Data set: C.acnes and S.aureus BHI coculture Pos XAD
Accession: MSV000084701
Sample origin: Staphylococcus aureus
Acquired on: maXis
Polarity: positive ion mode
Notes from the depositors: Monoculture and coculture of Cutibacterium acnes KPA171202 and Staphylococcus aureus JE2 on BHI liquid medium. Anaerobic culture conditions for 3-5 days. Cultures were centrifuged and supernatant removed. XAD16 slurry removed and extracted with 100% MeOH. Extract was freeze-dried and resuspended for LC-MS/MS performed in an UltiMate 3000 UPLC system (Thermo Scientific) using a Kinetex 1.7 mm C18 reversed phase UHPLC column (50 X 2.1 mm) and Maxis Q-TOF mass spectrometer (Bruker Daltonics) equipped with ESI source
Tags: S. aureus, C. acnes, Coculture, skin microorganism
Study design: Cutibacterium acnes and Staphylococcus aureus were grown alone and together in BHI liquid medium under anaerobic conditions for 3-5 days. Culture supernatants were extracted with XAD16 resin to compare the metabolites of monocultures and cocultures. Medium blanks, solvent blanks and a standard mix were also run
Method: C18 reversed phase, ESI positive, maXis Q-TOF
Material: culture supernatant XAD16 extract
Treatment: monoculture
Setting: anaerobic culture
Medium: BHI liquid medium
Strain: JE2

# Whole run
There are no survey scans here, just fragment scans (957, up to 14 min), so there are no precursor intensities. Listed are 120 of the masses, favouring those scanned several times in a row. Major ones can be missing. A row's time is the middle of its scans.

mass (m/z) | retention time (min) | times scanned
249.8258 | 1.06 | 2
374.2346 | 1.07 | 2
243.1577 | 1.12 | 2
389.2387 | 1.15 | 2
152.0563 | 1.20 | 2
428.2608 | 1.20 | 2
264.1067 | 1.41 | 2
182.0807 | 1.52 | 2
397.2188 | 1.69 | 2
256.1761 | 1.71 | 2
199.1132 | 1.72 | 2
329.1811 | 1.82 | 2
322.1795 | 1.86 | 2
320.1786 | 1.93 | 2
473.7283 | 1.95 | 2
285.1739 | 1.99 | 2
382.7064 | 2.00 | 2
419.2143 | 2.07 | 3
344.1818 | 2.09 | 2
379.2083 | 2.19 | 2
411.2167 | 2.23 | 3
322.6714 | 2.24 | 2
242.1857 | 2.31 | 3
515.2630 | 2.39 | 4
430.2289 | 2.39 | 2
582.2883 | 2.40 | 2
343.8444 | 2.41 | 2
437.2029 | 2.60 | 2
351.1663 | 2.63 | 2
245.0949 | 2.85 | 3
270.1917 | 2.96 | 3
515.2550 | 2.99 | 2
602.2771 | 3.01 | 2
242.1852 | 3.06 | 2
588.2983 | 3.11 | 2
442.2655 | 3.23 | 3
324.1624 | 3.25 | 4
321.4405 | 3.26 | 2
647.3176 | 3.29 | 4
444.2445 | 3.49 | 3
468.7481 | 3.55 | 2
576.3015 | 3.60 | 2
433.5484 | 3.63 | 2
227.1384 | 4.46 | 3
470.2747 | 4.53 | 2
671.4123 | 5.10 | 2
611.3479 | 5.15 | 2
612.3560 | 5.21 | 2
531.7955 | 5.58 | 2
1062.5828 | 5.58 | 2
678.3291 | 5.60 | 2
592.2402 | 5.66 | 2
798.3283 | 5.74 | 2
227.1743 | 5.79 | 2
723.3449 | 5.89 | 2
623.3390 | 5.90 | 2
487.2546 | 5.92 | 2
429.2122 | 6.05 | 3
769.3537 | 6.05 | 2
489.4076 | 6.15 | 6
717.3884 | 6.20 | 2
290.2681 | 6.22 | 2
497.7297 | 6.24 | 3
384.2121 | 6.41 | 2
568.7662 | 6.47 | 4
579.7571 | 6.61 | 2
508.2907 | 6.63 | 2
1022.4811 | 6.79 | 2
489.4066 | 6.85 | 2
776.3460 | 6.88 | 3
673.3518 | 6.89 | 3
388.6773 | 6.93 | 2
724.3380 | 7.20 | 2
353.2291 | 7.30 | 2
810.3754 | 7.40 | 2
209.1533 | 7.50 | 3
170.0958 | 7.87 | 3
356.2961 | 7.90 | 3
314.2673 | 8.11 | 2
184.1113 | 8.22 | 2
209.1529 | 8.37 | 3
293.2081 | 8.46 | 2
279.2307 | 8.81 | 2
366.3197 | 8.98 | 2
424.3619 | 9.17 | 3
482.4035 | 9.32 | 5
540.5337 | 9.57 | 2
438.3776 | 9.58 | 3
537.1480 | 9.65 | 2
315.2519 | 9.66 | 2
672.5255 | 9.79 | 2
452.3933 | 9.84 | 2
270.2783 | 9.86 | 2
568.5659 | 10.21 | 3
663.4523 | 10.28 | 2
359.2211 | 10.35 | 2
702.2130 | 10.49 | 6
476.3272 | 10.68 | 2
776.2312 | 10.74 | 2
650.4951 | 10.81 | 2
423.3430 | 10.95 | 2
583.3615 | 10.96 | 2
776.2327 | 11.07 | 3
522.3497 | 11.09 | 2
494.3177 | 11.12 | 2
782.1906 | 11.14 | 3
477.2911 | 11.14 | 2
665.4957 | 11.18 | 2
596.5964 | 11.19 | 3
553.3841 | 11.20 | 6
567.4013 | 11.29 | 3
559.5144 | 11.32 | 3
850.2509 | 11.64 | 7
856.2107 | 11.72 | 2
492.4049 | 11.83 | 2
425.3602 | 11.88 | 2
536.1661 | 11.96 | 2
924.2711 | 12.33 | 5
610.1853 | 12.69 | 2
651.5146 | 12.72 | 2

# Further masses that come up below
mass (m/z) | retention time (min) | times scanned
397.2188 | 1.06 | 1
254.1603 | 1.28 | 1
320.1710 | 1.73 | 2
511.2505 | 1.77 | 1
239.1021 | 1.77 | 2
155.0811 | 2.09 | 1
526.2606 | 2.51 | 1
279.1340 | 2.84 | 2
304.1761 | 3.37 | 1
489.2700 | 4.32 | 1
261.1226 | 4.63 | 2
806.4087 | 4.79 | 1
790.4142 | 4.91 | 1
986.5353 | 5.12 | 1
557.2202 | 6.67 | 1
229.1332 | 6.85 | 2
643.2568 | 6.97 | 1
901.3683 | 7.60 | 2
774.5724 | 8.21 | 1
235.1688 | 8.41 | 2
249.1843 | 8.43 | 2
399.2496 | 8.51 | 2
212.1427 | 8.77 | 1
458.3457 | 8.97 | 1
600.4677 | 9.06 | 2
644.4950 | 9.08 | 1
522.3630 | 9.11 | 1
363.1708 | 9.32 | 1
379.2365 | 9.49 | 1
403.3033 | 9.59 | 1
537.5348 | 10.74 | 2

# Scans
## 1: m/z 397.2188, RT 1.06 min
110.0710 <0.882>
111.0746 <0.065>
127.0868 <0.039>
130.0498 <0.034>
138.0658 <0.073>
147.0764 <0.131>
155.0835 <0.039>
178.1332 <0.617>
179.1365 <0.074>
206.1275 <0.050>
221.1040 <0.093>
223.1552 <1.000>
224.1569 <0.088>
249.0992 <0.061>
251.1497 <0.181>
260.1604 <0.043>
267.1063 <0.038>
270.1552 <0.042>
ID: Tentatively CC(C)CC(NC(=O)C(N)Cc1cnc[nH]1)C(=O)NC(CCC(N)=O)C(=O)O or a related isomer (C17H28N6O5, [M+H]+). Confidence 0.52.
Chance of each structure for C17H28N6O5 [M+H]+:
CC(C)CC(NC(=O)C(N)Cc1cnc[nH]1)C(=O)NC(CCC(N)=O)C(=O)O: 0.10
CCC(C)C(NC(=O)C(N)Cc1cnc[nH]1)C(=O)NC(CCC(N)=O)C(=O)O: 0.04
other: 0.86
Assigned peaks:
m/z 270.1552 C11H20N5O3+
m/z 260.1604 C11H22N3O4+
m/z 251.1497 C12H19N4O2+
m/z 223.1552 C11H19N4O+
m/z 206.1275 C11H16N3O+
m/z 178.1332 C10H16N3+
m/z 147.0764 C5H11N2O3+
m/z 138.0658 C6H8N3O+
m/z 110.0710 C5H8N3+

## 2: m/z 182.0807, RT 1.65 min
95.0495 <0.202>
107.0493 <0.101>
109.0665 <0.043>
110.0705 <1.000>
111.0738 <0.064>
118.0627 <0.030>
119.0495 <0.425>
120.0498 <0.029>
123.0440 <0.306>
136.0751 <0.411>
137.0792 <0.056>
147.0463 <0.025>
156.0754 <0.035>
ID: [M+H]+ of C9H11NO3: Tyrosine, NC(Cc1ccc(O)cc1)C(=O)O. Confidence 0.96.
Chance of each structure for C9H11NO3 [M+H]+:
Tyrosine, NC(Cc1ccc(O)cc1)C(=O)O: 0.96
other: 0.04
Assigned peaks:
m/z 136.0751 C8H10NO+ tyrosine immonium
m/z 123.0440 C7H7O2+ (C2H5NO lost)
m/z 119.0495 C8H7O+ (CH5NO2 lost)
m/z 107.0493 C7H7O+ hydroxybenzyl
m/z 95.0495 C6H7O+ from *c1ccc(O)cc1

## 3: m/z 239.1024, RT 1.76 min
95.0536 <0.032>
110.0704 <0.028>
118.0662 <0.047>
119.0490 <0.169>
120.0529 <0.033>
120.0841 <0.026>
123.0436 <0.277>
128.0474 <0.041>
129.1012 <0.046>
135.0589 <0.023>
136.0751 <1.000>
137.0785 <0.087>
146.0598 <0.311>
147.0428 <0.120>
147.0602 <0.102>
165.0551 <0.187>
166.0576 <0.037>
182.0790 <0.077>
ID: C11H14N2O4, [M+H]+: Gly-Tyr or an isomer (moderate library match). NCC(=O)NC(Cc1ccc(O)cc1)C(=O)O.
Assigned peaks:
m/z 147.0428 C9H7O2+ (C2H8N2O2 lost)
m/z 136.0751 C8H10NO+
m/z 123.0436 C7H7O2+
m/z 119.0490 C8H7O+

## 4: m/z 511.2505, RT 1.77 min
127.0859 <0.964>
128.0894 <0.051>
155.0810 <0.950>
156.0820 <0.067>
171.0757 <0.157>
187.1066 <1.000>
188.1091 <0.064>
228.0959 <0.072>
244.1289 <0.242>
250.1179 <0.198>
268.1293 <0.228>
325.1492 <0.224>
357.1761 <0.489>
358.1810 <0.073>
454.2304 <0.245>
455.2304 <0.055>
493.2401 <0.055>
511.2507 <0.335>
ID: Tentatively CC(NC(=O)C1CCCN1C(=O)CNC(=O)C1CC(O)CN1C(=O)C1CCCN1C(=O)CN)C(=O)O or a related isomer (C22H34N6O8, [M+H]+). Confidence 0.57.
Assigned peaks:
m/z 511.2507 C22H35N6O8+ (precursor)
m/z 493.2401 C22H33N6O7+ (H2O lost)
m/z 454.2304 C20H32N5O7+ (C2H3NO lost)
m/z 357.1761 C15H25N4O6+
m/z 325.1492 C14H21N4O5+
m/z 268.1293 C12H18N3O4+
m/z 250.1179 C12H16N3O3+
m/z 244.1289 C10H18N3O4+
m/z 187.1066 C8H15N2O3+
m/z 171.0757 C7H11N2O3+
m/z 155.0810 C7H11N2O2+
m/z 127.0859 C6H11N2O+

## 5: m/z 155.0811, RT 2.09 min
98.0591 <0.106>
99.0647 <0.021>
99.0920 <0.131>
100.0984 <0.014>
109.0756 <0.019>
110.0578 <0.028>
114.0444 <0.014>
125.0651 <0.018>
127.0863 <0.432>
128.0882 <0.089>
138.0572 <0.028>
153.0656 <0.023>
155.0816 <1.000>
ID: [M+H]+ of C7H10N2O2; probably Cyclo-prolylglycine, O=C1NCC(=O)N2CCCC12 or a near isomer. Confidence 0.87.
Assigned peaks:
m/z 155.0816 C7H11N2O2+ (precursor)
m/z 127.0863 C6H11N2O+ (CO lost)
m/z 109.0756 C6H9N2+ (CH2O2 lost)
m/z 99.0920 C5H11N2+ (C2O2 lost)
m/z 98.0591 C5H8NO+ (C2H3NO lost)

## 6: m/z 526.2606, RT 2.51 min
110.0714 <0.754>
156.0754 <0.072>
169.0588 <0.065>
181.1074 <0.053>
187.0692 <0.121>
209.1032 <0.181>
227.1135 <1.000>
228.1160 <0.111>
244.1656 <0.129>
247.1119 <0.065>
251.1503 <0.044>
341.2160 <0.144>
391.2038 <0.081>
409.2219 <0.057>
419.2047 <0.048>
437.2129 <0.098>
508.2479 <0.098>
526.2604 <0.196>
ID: Tentatively CC(C)CC(NC(=O)CNC(=O)C(N)CCC(=O)O)C(=O)NC(Cc1cnc[nH]1)C(=O)NC(C)C(=O)O or a related isomer (C22H35N7O8, [M+H]+). Confidence 0.52. Class: Polypeptides.
Chance of each structure for C22H35N7O8 [M+H]+:
CC(C)CC(NC(=O)CNC(=O)C(N)CCC(=O)O)C(=O)NC(Cc1cnc[nH]1)C(=O)NC(C)C(=O)O: 0.24
CCC(C)C(NC(=O)CNC(=O)C(N)CCC(=O)O)C(=O)NC(Cc1cnc[nH]1)C(=O)NC(C)C(=O)O (in silico): 0.03
other: 0.73
Assigned peaks:
m/z 526.2604 C22H36N7O8+ (precursor)
m/z 508.2479 C22H34N7O7+ (H2O lost)
m/z 437.2129 C19H29N6O6+ (C3H7NO2 lost)
m/z 419.2047 C19H27N6O5+
m/z 251.1503 C12H19N4O2+
m/z 244.1656 C11H22N3O3+
m/z 227.1135 C9H15N4O3+
m/z 209.1032 C9H13N4O2+
m/z 187.0692 C5H9N5O3+•
m/z 156.0754 C6H10N3O2+
m/z 110.0714 C5H8N3+

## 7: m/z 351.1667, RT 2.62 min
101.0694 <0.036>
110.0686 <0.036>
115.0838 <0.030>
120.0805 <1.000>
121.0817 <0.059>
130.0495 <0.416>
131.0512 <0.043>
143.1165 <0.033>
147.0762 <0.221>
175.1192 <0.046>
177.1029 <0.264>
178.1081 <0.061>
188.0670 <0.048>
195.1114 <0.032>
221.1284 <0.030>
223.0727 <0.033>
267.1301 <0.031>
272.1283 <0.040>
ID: Tentatively Gly-Phe-Gln, NCC(=O)NC(Cc1ccccc1)C(=O)NC(CCC(N)=O)C(=O)O or a related isomer (C16H22N4O5, [M+H]+). Confidence 0.68.
Assigned peaks:
m/z 175.1192 C6H15N4O2+
m/z 147.0762 C5H11N2O3+
m/z 130.0495 C5H8NO3+
m/z 120.0805 C8H10N+

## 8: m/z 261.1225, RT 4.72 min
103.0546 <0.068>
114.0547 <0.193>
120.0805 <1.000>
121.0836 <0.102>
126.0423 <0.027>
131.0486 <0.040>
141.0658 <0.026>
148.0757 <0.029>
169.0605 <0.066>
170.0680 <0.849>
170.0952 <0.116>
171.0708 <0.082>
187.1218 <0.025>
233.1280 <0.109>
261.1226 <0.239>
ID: [M+H]+ of C14H16N2O3. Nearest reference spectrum cyclo(Phe-4-Hyp), O=C1NC(Cc2ccccc2)C(=O)N2CC(O)CC12; the fit is partial, so an isomer is as likely.
Assigned peaks:
m/z 261.1226 C14H17N2O3+ (precursor)
m/z 233.1280 C13H17N2O2+ (CO lost)
m/z 187.1218 C12H15N2+ (C2H2O3 lost)
m/z 170.0680 C7H10N2O3+•
m/z 131.0486 C9H7O+
m/z 120.0805 C8H10N+
m/z 114.0547 C5H8NO2+
m/z 103.0546 C8H7+

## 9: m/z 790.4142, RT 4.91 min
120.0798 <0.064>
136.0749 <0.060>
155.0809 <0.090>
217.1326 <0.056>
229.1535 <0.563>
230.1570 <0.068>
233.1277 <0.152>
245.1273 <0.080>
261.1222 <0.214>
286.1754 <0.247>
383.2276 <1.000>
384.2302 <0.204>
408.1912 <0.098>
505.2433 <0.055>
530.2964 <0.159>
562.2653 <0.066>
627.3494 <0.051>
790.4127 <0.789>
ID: [M+H]+ of C41H55N7O9; probably CCC(C)C(NC(=O)C1CCCN1C(=O)CNC(=O)C1CCCN1C(=O)C(Cc1ccccc1)NC(=O)C1CCCN1C(=O)C(N)Cc1ccc(O)cc1)C(=O)O or a near isomer. Confidence 0.72.
Assigned peaks:
m/z 790.4127 C41H56N7O9+ (precursor)
m/z 562.2653 C30H36N5O6+
m/z 261.1222 C14H17N2O3+
m/z 245.1273 C14H17N2O2+
m/z 233.1277 C13H17N2O2+
m/z 229.1535 C11H21N2O3+
m/z 217.1326 C13H17N2O+
m/z 155.0809 C7H11N2O2+
m/z 136.0749 C8H10NO+
m/z 120.0798 C8H10N+

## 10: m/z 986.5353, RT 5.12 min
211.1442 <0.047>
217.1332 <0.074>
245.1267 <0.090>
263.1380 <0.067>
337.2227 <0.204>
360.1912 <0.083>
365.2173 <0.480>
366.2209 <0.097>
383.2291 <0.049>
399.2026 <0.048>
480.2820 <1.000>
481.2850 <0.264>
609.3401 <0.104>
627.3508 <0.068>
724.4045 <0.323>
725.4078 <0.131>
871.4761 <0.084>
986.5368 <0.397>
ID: Tentatively CCC(C)C(NC(=O)C1CCCN1C(=O)CNC(=O)C1CCCN1C(=O)C(Cc1ccccc1)NC(=O)C1CCCN1C(=O)C(Cc1ccc(O)cc1)NC(=O)C(N)C(C)C)C(=O)N1CCCC1C(=O)O or a related isomer (C51H71N9O11, [M+H]+). Confidence 0.53. Class: Carboxylic acids and derivatives.
Assigned peaks:
m/z 986.5368 C51H72N9O11+ (precursor)
m/z 263.1380 C14H19N2O3+
m/z 245.1267 C14H17N2O2+
m/z 217.1332 C13H17N2O+
m/z 211.1442 C11H19N2O2+

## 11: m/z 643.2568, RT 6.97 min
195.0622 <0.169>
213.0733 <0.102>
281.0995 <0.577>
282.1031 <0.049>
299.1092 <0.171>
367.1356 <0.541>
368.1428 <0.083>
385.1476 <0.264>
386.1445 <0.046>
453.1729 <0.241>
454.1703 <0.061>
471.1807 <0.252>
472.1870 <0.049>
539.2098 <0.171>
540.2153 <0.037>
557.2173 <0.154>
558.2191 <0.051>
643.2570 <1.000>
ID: Likely CC(O)CC(=O)OC(C)CC(=O)OC(C)CC(=O)OC(C)CC(=O)OC(C)CC(=O)OC(C)CC(=O)OC(C)CC(=O)O (C28H44O15, [M+Na]+). Confidence 0.78. Class: Carboxylic acids and derivatives.
Chance of each structure for C28H44O15 [M+Na]+:
CC(O)CC(=O)OC(C)CC(=O)OC(C)CC(=O)OC(C)CC(=O)OC(C)CC(=O)OC(C)CC(=O)OC(C)CC(=O)O: 0.78
other: 0.22
Assigned peaks:
m/z 643.2570 C28H44NaO15+ (precursor)
m/z 557.2173 C24H38NaO13+ (C4H6O2 lost)
m/z 471.1807 C20H32NaO11+
m/z 368.1428 C16H25NaO8+•
m/z 299.1092 C12H20NaO7+
m/z 213.0733 C8H14NaO5+
m/z 195.0622 C8H12NaO4+

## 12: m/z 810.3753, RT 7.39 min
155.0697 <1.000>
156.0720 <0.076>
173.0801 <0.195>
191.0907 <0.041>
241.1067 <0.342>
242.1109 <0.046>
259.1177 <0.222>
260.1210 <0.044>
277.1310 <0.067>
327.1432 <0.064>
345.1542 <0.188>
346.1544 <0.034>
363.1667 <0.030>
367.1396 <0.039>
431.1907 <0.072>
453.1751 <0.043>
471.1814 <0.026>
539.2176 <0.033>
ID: Likely CC(O)CC(=O)OC(C)CC(=O)OC(C)CC(=O)OC(C)CC(=O)OC(C)CC(=O)OC(C)CC(=O)OC(C)CC(=O)OC(C)CC(=O)OC(C)CC(=O)O (C36H56O19, [M+NH4]+). Confidence 0.73. Class: Carboxylic acids and derivatives.
Chance of each structure for C36H56O19 [M+NH4]+:
CC(O)CC(=O)OC(C)CC(=O)OC(C)CC(=O)OC(C)CC(=O)OC(C)CC(=O)OC(C)CC(=O)OC(C)CC(=O)OC(C)CC(=O)OC(C)CC(=O)O: 0.73
other: 0.27
Assigned peaks:
m/z 453.1751 C22H29O10+
m/z 431.1907 C20H31O10+
m/z 345.1542 C16H25O8+
m/z 327.1432 C16H23O7+
m/z 259.1177 C12H19O6+
m/z 241.1067 C12H17O5+
m/z 191.0907 C8H15O5+
m/z 173.0801 C8H13O4+
m/z 155.0697 C8H11O3+

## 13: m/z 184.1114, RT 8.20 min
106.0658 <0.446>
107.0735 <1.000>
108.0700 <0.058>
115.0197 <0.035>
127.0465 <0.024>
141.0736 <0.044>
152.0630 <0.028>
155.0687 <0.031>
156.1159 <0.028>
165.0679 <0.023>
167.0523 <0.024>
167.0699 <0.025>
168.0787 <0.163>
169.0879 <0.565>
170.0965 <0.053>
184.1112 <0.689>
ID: Tentatively 4-methyl-N-phenylaniline, Cc1ccc(Nc2ccccc2)cc1 or a related isomer (C13H13N, [M+H]+). Confidence 0.52.
Assigned peaks:
m/z 184.1112 C13H14N+ (precursor)
m/z 170.0965 C12H12N+ (CH2 lost)
m/z 169.0879 C12H11N+•
m/z 107.0735 C7H9N+•
m/z 106.0658 C7H8N+ (C6H6 lost)

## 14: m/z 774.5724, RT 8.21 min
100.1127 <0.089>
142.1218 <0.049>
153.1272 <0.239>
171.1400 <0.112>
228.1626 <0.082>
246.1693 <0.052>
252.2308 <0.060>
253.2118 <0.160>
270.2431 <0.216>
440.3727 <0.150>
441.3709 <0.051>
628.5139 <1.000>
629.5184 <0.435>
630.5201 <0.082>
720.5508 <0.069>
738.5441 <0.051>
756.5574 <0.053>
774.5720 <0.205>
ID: Tentatively Rhizoleucinoside, CCCCCCCC(CC(=O)NC(CO)CC(C)C)OC(=O)CC(CCCCCCC)OC(=O)CC(CCCCCCC)OC1OC(C)C(O)C(O)C1O or a related isomer (C42H79NO11, [M+H]+). Confidence 0.57. Class: Fatty Acyls.
Assigned peaks:
m/z 774.5720 C42H80NO11+ (precursor)
m/z 756.5574 C42H78NO10+ (H2O lost)
m/z 628.5139 C36H70NO7+
m/z 440.3727 C26H50NO4+
m/z 270.2431 C16H32NO2+
m/z 252.2308 C16H30NO+
m/z 246.1693 C12H24NO4+
m/z 153.1272 C10H17O+
m/z 142.1218 C8H16NO+
m/z 100.1127 C6H14N+

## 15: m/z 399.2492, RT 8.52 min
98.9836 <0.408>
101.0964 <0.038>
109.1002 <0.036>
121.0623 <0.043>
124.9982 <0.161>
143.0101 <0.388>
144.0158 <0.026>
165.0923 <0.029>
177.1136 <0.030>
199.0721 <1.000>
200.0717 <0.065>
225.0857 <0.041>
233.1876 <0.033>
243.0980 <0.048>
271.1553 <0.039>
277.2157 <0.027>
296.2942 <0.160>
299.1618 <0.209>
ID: Likely Tri(butoxyethyl)phosphate, CCCCOCCOP(=O)(OCCOCCCC)OCCOCCCC (C18H39O7P, [M+H]+). Confidence 0.87.
Chance of each structure for C18H39O7P [M+H]+:
Tri(butoxyethyl)phosphate, CCCCOCCOP(=O)(OCCOCCCC)OCCOCCCC: 0.87
other: 0.13
Assigned peaks:
m/z 299.1618 C12H28O6P+ from *OP(=O)(OCCOCCCC)OCCOCCCC
m/z 243.0980 C8H20O6P+
m/z 199.0721 C6H16O5P+
m/z 143.0101 C2H8O5P+
m/z 98.9836 H4O4P+

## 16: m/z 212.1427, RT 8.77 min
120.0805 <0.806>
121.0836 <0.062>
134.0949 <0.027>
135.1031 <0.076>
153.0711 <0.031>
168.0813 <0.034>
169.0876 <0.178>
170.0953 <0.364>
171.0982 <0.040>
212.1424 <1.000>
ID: Tentatively N-phenyl-4-propan-2-ylaniline, CC(C)c1ccc(Nc2ccccc2)cc1 (C15H17N, [M+H]+). Confidence 0.67. Class: Benzene and substituted derivatives.
Chance of each structure for C15H17N [M+H]+:
N-phenyl-4-propan-2-ylaniline, CC(C)c1ccc(Nc2ccccc2)cc1: 0.67
other: 0.33
Assigned peaks:
m/z 212.1424 C15H18N+ (precursor)
m/z 170.0953 C12H12N+ (C3H6 lost)
m/z 169.0876 C12H11N+•
m/z 168.0813 C12H10N+ (C3H8 lost)
m/z 120.0805 C8H10N+ (C7H8 lost)

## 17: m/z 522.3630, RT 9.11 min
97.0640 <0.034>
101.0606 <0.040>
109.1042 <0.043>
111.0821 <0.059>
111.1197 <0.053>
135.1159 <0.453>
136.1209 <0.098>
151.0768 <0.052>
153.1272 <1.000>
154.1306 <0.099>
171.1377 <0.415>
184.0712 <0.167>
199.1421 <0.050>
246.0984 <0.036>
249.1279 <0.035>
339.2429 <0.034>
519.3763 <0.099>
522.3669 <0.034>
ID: Tentatively Rha-C10-C10, CCCCCCCC(CC(=O)O)OC(=O)CC(CCCCCCC)OC1OC(C)C(O)C(O)C1O or a related isomer (C26H48O9, [M+NH4]+). Confidence 0.65.
Assigned peaks:
m/z 522.3669 C26H52NO9+ (precursor)
m/z 171.1377 C10H19O2+
m/z 153.1272 C10H17O+
m/z 135.1159 C10H15+

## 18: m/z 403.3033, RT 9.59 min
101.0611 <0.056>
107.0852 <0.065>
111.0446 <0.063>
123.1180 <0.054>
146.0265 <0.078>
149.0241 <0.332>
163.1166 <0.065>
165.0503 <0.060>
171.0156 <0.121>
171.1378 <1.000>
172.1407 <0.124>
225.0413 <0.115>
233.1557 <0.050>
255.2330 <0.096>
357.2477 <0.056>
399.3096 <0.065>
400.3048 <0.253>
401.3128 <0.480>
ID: Tentatively Triethylene glycol bis(2-ethylhexanoate), CCCCC(CC)C(=O)OCCOCCOCCOC(=O)C(CC)CCCC or a related isomer (C22H42O6, [M+H]+).

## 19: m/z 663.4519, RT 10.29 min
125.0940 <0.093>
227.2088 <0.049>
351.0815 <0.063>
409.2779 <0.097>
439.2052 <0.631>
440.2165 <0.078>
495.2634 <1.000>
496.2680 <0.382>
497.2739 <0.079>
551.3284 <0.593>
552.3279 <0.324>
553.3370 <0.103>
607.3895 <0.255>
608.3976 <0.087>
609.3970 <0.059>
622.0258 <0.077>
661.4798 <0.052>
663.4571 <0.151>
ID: Likely Tris(2,4-di-tert-butylphenyl)phosphate, CC(C)(C)c1ccc(OP(=O)(Oc2ccc(C(C)(C)C)cc2C(C)(C)C)Oc2ccc(C(C)(C)C)cc2C(C)(C)C)c(C(C)(C)C)c1 (C42H63O4P, [M+H]+). Confidence 0.81.
Chance of each structure for C42H63O4P [M+H]+:
Tris(2,4-di-tert-butylphenyl)phosphate, CC(C)(C)c1ccc(OP(=O)(Oc2ccc(C(C)(C)C)cc2C(C)(C)C)Oc2ccc(C(C)(C)C)cc2C(C)(C)C)c(C(C)(C)C)c1: 0.81
other: 0.19
Assigned peaks:
m/z 663.4571 C42H64O4P+ (precursor)
m/z 607.3895 C38H56O4P+ (C4H8 lost)
m/z 551.3284 C34H48O4P+
m/z 495.2634 C30H40O4P+

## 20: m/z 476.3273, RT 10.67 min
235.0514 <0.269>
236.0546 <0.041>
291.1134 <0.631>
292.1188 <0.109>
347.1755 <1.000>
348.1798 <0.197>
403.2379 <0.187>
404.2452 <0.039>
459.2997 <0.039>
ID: Tentatively bis(2,4-ditert-butylphenyl) hydrogen phosphite, CC(C)(C)c1ccc(OP(O)Oc2ccc(C(C)(C)C)cc2C(C)(C)C)c(C(C)(C)C)c1 (C28H43O3P, [M+NH4]+). Confidence 0.59.
Chance of each structure for C28H43O3P [M+NH4]+:
bis(2,4-ditert-butylphenyl) hydrogen phosphite, CC(C)(C)c1ccc(OP(O)Oc2ccc(C(C)(C)C)cc2C(C)(C)C)c(C(C)(C)C)c1: 0.59
other: 0.41
Assigned peaks:
m/z 403.2379 C24H36O3P+ (C4H11N lost)
m/z 347.1755 C20H28O3P+
m/z 291.1134 C16H20O3P+
m/z 235.0514 C12H12O3P+

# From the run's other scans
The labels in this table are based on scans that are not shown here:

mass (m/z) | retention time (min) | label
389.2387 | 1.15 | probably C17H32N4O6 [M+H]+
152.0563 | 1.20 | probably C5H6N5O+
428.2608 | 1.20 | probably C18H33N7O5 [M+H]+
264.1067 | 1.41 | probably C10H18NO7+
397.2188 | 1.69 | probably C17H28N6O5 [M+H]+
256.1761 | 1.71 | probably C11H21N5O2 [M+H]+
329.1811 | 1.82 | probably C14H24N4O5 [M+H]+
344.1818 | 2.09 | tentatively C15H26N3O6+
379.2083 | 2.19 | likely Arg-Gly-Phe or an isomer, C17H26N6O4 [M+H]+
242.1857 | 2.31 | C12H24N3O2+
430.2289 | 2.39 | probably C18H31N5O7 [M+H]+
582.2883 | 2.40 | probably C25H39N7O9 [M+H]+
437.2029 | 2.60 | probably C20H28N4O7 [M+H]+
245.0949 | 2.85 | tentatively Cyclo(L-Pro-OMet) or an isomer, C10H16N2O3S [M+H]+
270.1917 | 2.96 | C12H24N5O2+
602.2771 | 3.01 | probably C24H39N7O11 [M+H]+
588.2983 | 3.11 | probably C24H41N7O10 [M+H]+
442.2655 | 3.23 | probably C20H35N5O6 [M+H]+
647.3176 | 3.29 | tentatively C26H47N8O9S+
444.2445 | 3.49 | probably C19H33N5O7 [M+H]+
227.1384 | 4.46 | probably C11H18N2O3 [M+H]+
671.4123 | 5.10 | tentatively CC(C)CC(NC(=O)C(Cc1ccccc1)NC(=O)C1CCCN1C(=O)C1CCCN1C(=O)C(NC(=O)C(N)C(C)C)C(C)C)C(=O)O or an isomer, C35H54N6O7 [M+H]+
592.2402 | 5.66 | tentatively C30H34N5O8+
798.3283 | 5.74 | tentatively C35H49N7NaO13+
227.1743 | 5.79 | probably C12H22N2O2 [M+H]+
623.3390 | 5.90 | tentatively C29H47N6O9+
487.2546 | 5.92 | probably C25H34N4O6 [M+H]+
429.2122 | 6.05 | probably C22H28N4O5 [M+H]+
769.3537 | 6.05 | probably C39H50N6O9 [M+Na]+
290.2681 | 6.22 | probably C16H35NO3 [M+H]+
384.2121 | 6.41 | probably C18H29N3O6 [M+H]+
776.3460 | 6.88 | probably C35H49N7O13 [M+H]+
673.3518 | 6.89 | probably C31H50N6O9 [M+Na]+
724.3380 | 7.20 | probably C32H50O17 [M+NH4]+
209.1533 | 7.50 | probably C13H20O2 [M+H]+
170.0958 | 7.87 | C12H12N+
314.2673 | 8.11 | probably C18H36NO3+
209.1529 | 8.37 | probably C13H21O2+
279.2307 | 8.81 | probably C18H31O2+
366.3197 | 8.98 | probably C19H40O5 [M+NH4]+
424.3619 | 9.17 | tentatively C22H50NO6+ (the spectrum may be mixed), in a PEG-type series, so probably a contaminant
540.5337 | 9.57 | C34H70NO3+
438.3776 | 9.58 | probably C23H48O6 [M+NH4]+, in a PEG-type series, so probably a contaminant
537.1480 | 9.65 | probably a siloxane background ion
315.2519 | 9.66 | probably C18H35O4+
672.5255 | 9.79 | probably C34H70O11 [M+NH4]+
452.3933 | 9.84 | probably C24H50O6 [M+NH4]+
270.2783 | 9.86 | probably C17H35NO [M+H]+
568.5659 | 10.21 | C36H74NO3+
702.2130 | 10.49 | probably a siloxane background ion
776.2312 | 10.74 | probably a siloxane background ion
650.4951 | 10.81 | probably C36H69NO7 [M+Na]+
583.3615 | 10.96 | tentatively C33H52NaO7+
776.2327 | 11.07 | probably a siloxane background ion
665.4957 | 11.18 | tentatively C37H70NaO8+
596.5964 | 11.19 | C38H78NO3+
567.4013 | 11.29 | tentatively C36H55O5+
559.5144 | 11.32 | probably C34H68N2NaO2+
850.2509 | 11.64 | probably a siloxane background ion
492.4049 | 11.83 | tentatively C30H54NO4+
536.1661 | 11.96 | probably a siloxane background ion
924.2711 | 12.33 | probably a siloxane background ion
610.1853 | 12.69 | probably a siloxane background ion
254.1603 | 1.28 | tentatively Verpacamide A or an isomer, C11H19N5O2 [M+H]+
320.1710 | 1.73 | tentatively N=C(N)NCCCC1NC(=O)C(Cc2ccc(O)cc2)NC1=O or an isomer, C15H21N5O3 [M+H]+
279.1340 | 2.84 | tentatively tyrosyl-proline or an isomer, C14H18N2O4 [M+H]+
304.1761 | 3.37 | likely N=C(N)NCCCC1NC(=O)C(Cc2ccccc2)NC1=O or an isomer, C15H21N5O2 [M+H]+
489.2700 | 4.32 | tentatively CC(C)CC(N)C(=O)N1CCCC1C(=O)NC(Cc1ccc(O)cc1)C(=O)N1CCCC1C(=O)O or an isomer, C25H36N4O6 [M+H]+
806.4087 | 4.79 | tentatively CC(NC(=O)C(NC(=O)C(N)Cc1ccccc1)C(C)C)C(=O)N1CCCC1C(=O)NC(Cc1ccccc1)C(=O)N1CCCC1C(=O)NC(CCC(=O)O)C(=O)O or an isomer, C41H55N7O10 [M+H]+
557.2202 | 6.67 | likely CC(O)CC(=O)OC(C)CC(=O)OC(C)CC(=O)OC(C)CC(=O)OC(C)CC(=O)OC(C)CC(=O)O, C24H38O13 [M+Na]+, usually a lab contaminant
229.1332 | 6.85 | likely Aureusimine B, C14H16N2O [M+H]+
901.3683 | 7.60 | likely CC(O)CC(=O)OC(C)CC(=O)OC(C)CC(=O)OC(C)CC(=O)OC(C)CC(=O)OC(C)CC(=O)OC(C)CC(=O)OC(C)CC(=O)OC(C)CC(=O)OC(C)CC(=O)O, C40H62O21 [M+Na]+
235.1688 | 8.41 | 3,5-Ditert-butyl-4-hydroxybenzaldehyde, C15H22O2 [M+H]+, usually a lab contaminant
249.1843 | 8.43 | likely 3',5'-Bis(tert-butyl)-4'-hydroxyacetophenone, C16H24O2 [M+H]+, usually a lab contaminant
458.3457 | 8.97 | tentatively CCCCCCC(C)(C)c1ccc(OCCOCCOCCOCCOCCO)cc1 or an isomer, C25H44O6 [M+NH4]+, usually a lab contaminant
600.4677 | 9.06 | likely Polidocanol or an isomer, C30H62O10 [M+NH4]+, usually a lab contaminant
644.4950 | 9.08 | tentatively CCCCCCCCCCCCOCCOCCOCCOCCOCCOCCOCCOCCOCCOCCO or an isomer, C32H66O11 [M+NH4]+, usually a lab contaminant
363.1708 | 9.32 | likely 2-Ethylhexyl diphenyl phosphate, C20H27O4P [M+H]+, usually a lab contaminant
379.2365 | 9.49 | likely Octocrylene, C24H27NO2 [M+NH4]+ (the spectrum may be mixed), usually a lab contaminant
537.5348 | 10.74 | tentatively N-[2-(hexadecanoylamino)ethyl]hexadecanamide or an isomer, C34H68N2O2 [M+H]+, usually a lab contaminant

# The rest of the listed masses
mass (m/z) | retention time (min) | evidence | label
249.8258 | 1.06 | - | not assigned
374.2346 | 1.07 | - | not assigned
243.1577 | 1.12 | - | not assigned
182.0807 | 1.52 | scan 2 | Tyrosine, C9H11NO3 [M+H]+
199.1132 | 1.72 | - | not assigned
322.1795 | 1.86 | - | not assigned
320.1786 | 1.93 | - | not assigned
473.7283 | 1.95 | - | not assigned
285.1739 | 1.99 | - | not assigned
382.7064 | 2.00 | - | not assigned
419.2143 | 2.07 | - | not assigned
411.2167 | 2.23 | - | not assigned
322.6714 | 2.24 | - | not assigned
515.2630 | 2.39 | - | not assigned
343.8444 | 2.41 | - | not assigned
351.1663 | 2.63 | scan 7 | tentatively Gly-Phe-Gln or an isomer, C16H22N4O5 [M+H]+
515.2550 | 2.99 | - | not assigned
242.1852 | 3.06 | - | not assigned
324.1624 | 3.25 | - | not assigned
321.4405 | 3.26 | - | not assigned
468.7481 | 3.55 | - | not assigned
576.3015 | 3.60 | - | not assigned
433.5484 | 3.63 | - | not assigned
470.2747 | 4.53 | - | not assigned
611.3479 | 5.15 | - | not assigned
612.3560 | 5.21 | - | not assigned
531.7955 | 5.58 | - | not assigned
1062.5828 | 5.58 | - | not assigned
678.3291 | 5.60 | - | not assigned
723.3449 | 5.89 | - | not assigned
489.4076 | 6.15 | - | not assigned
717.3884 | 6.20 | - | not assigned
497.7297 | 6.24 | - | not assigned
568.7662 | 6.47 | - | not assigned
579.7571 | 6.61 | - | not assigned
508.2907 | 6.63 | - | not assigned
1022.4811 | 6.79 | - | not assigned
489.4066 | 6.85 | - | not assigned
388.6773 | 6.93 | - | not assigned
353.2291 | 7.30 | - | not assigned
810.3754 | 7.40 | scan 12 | likely CC(O)CC(=O)OC(C)CC(=O)OC(C)CC(=O)OC(C)CC(=O)OC(C)CC(=O)OC(C)CC(=O)OC(C)CC(=O)OC(C)CC(=O)OC(C)CC(=O)O, C36H56O19 [M+NH4]+, usually a lab contaminant
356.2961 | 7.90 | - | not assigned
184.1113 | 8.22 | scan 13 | tentatively 4-methyl-N-phenylaniline or an isomer, C13H13N [M+H]+, usually a lab contaminant
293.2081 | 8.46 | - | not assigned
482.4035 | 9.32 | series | probably an ethoxylated polymer, in a series 44.026 Da apart in neutral mass
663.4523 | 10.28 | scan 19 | likely Tris(2,4-di-tert-butylphenyl)phosphate, C42H63O4P [M+H]+, usually a lab contaminant
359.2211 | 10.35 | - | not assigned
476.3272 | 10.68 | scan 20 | tentatively bis(2,4-ditert-butylphenyl) hydrogen phosphite, C28H43O3P [M+NH4]+, usually a lab contaminant
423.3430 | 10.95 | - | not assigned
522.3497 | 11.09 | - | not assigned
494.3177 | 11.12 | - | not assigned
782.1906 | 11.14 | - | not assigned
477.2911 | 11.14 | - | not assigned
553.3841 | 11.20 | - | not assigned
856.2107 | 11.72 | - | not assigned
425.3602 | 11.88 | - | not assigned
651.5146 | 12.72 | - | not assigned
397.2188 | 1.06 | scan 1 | tentatively CC(C)CC(NC(=O)C(N)Cc1cnc[nH]1)C(=O)NC(CCC(N)=O)C(=O)O or an isomer, C17H28N6O5 [M+H]+
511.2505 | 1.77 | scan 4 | tentatively CC(NC(=O)C1CCCN1C(=O)CNC(=O)C1CC(O)CN1C(=O)C1CCCN1C(=O)CN)C(=O)O or an isomer, C22H34N6O8 [M+H]+
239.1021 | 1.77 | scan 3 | tentatively Gly-Tyr or an isomer, C11H14N2O4 [M+H]+
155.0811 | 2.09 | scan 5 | likely Cyclo-prolylglycine or an isomer, C7H10N2O2 [M+H]+
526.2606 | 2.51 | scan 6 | tentatively CC(C)CC(NC(=O)CNC(=O)C(N)CCC(=O)O)C(=O)NC(Cc1cnc[nH]1)C(=O)NC(C)C(=O)O or an isomer, C22H35N7O8 [M+H]+
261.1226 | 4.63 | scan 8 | tentatively cyclo(Phe-4-Hyp) or an isomer, C14H16N2O3 [M+H]+
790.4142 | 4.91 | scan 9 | likely CCC(C)C(NC(=O)C1CCCN1C(=O)CNC(=O)C1CCCN1C(=O)C(Cc1ccccc1)NC(=O)C1CCCN1C(=O)C(N)Cc1ccc(O)cc1)C(=O)O or an isomer, C41H55N7O9 [M+H]+
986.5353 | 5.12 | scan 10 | tentatively CCC(C)C(NC(=O)C1CCCN1C(=O)CNC(=O)C1CCCN1C(=O)C(Cc1ccccc1)NC(=O)C1CCCN1C(=O)C(Cc1ccc(O)cc1)NC(=O)C(N)C(C)C)C(=O)N1CCCC1C(=O)O or an isomer, C51H71N9O11 [M+H]+
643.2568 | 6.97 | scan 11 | likely CC(O)CC(=O)OC(C)CC(=O)OC(C)CC(=O)OC(C)CC(=O)OC(C)CC(=O)OC(C)CC(=O)OC(C)CC(=O)O, C28H44O15 [M+Na]+, usually a lab contaminant
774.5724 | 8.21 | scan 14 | tentatively Rhizoleucinoside or an isomer, C42H79NO11 [M+H]+
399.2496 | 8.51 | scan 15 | likely Tri(butoxyethyl)phosphate, C18H39O7P [M+H]+, usually a lab contaminant
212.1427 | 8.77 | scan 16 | tentatively N-phenyl-4-propan-2-ylaniline, C15H17N [M+H]+, usually a lab contaminant
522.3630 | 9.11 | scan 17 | tentatively Rha-C10-C10 or an isomer, C26H48O9 [M+NH4]+
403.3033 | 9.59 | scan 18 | tentatively Triethylene glycol bis(2-ethylhexanoate) or an isomer, C22H42O6 [M+H]+, usually a lab contaminant

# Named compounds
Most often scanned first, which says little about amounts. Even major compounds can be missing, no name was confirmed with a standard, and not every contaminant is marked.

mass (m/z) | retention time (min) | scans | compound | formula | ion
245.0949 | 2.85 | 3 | tentatively Cyclo(L-Pro-OMet) or an isomer | C10H16N2O3S | [M+H]+
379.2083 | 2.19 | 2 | likely Arg-Gly-Phe or an isomer | C17H26N6O4 | [M+H]+
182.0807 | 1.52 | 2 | Tyrosine | C9H11NO3 | [M+H]+
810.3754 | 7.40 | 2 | likely CC(O)CC(=O)OC(C)CC(=O)OC(C)CC(=O)OC(C)CC(=O)OC(C)CC(=O)OC(C)CC(=O)OC(C)CC(=O)OC(C)CC(=O)OC(C)CC(=O)O, usually a lab contaminant | C36H56O19 | [M+NH4]+
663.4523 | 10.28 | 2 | likely Tris(2,4-di-tert-butylphenyl)phosphate, usually a lab contaminant | C42H63O4P | [M+H]+
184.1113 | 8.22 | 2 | tentatively 4-methyl-N-phenylaniline or an isomer, usually a lab contaminant | C13H13N | [M+H]+
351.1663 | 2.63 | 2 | tentatively Gly-Phe-Gln or an isomer | C16H22N4O5 | [M+H]+
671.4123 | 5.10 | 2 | tentatively CC(C)CC(NC(=O)C(Cc1ccccc1)NC(=O)C1CCCN1C(=O)C1CCCN1C(=O)C(NC(=O)C(N)C(C)C)C(C)C)C(=O)O or an isomer | C35H54N6O7 | [M+H]+
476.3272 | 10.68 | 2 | tentatively bis(2,4-ditert-butylphenyl) hydrogen phosphite, usually a lab contaminant | C28H43O3P | [M+NH4]+
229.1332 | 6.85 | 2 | likely Aureusimine B | C14H16N2O | [M+H]+
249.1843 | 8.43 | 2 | likely 3',5'-Bis(tert-butyl)-4'-hydroxyacetophenone, usually a lab contaminant | C16H24O2 | [M+H]+
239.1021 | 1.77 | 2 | tentatively Gly-Tyr or an isomer | C11H14N2O4 | [M+H]+
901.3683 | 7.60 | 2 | likely CC(O)CC(=O)OC(C)CC(=O)OC(C)CC(=O)OC(C)CC(=O)OC(C)CC(=O)OC(C)CC(=O)OC(C)CC(=O)OC(C)CC(=O)OC(C)CC(=O)OC(C)CC(=O)O | C40H62O21 | [M+Na]+
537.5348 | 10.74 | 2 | tentatively N-[2-(hexadecanoylamino)ethyl]hexadecanamide or an isomer, usually a lab contaminant | C34H68N2O2 | [M+H]+
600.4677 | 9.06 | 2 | likely Polidocanol or an isomer, usually a lab contaminant | C30H62O10 | [M+NH4]+
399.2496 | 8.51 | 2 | likely Tri(butoxyethyl)phosphate, usually a lab contaminant | C18H39O7P | [M+H]+
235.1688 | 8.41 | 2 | 3,5-Ditert-butyl-4-hydroxybenzaldehyde, usually a lab contaminant | C15H22O2 | [M+H]+
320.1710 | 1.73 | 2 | tentatively N=C(N)NCCCC1NC(=O)C(Cc2ccc(O)cc2)NC1=O or an isomer | C15H21N5O3 | [M+H]+
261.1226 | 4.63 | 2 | tentatively cyclo(Phe-4-Hyp) or an isomer | C14H16N2O3 | [M+H]+
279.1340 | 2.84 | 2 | tentatively tyrosyl-proline or an isomer | C14H18N2O4 | [M+H]+
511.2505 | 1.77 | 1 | tentatively CC(NC(=O)C1CCCN1C(=O)CNC(=O)C1CC(O)CN1C(=O)C1CCCN1C(=O)CN)C(=O)O or an isomer | C22H34N6O8 | [M+H]+
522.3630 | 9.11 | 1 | tentatively Rha-C10-C10 or an isomer | C26H48O9 | [M+NH4]+
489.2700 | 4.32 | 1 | tentatively CC(C)CC(N)C(=O)N1CCCC1C(=O)NC(Cc1ccc(O)cc1)C(=O)N1CCCC1C(=O)O or an isomer | C25H36N4O6 | [M+H]+
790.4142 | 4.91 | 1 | likely CCC(C)C(NC(=O)C1CCCN1C(=O)CNC(=O)C1CCCN1C(=O)C(Cc1ccccc1)NC(=O)C1CCCN1C(=O)C(N)Cc1ccc(O)cc1)C(=O)O or an isomer | C41H55N7O9 | [M+H]+
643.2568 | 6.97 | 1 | likely CC(O)CC(=O)OC(C)CC(=O)OC(C)CC(=O)OC(C)CC(=O)OC(C)CC(=O)OC(C)CC(=O)OC(C)CC(=O)O, usually a lab contaminant | C28H44O15 | [M+Na]+
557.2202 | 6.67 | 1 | likely CC(O)CC(=O)OC(C)CC(=O)OC(C)CC(=O)OC(C)CC(=O)OC(C)CC(=O)OC(C)CC(=O)O, usually a lab contaminant | C24H38O13 | [M+Na]+
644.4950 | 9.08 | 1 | tentatively CCCCCCCCCCCCOCCOCCOCCOCCOCCOCCOCCOCCOCCOCCO or an isomer, usually a lab contaminant | C32H66O11 | [M+NH4]+
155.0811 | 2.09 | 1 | likely Cyclo-prolylglycine or an isomer | C7H10N2O2 | [M+H]+
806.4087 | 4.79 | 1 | tentatively CC(NC(=O)C(NC(=O)C(N)Cc1ccccc1)C(C)C)C(=O)N1CCCC1C(=O)NC(Cc1ccccc1)C(=O)N1CCCC1C(=O)NC(CCC(=O)O)C(=O)O or an isomer | C41H55N7O10 | [M+H]+
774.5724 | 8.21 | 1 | tentatively Rhizoleucinoside or an isomer | C42H79NO11 | [M+H]+
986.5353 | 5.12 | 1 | tentatively CCC(C)C(NC(=O)C1CCCN1C(=O)CNC(=O)C1CCCN1C(=O)C(Cc1ccccc1)NC(=O)C1CCCN1C(=O)C(Cc1ccc(O)cc1)NC(=O)C(N)C(C)C)C(=O)N1CCCC1C(=O)O or an isomer | C51H71N9O11 | [M+H]+
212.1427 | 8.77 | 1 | tentatively N-phenyl-4-propan-2-ylaniline, usually a lab contaminant | C15H17N | [M+H]+
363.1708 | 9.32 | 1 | likely 2-Ethylhexyl diphenyl phosphate, usually a lab contaminant | C20H27O4P | [M+H]+
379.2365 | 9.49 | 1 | likely Octocrylene (the spectrum may be mixed), usually a lab contaminant | C24H27NO2 | [M+NH4]+
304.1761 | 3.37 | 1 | likely N=C(N)NCCCC1NC(=O)C(Cc2ccccc2)NC1=O or an isomer | C15H21N5O2 | [M+H]+
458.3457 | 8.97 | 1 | tentatively CCCCCCC(C)(C)c1ccc(OCCOCCOCCOCCOCCO)cc1 or an isomer, usually a lab contaminant | C25H44O6 | [M+NH4]+
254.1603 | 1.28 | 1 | tentatively Verpacamide A or an isomer | C11H19N5O2 | [M+H]+
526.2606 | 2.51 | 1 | tentatively CC(C)CC(NC(=O)CNC(=O)C(N)CCC(=O)O)C(=O)NC(Cc1cnc[nH]1)C(=O)NC(C)C(=O)O or an isomer | C22H35N7O8 | [M+H]+
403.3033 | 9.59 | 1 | tentatively Triethylene glycol bis(2-ethylhexanoate) or an isomer, usually a lab contaminant | C22H42O6 | [M+H]+
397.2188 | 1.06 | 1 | tentatively CC(C)CC(NC(=O)C(N)Cc1cnc[nH]1)C(=O)NC(CCC(N)=O)C(=O)O or an isomer | C17H28N6O5 | [M+H]+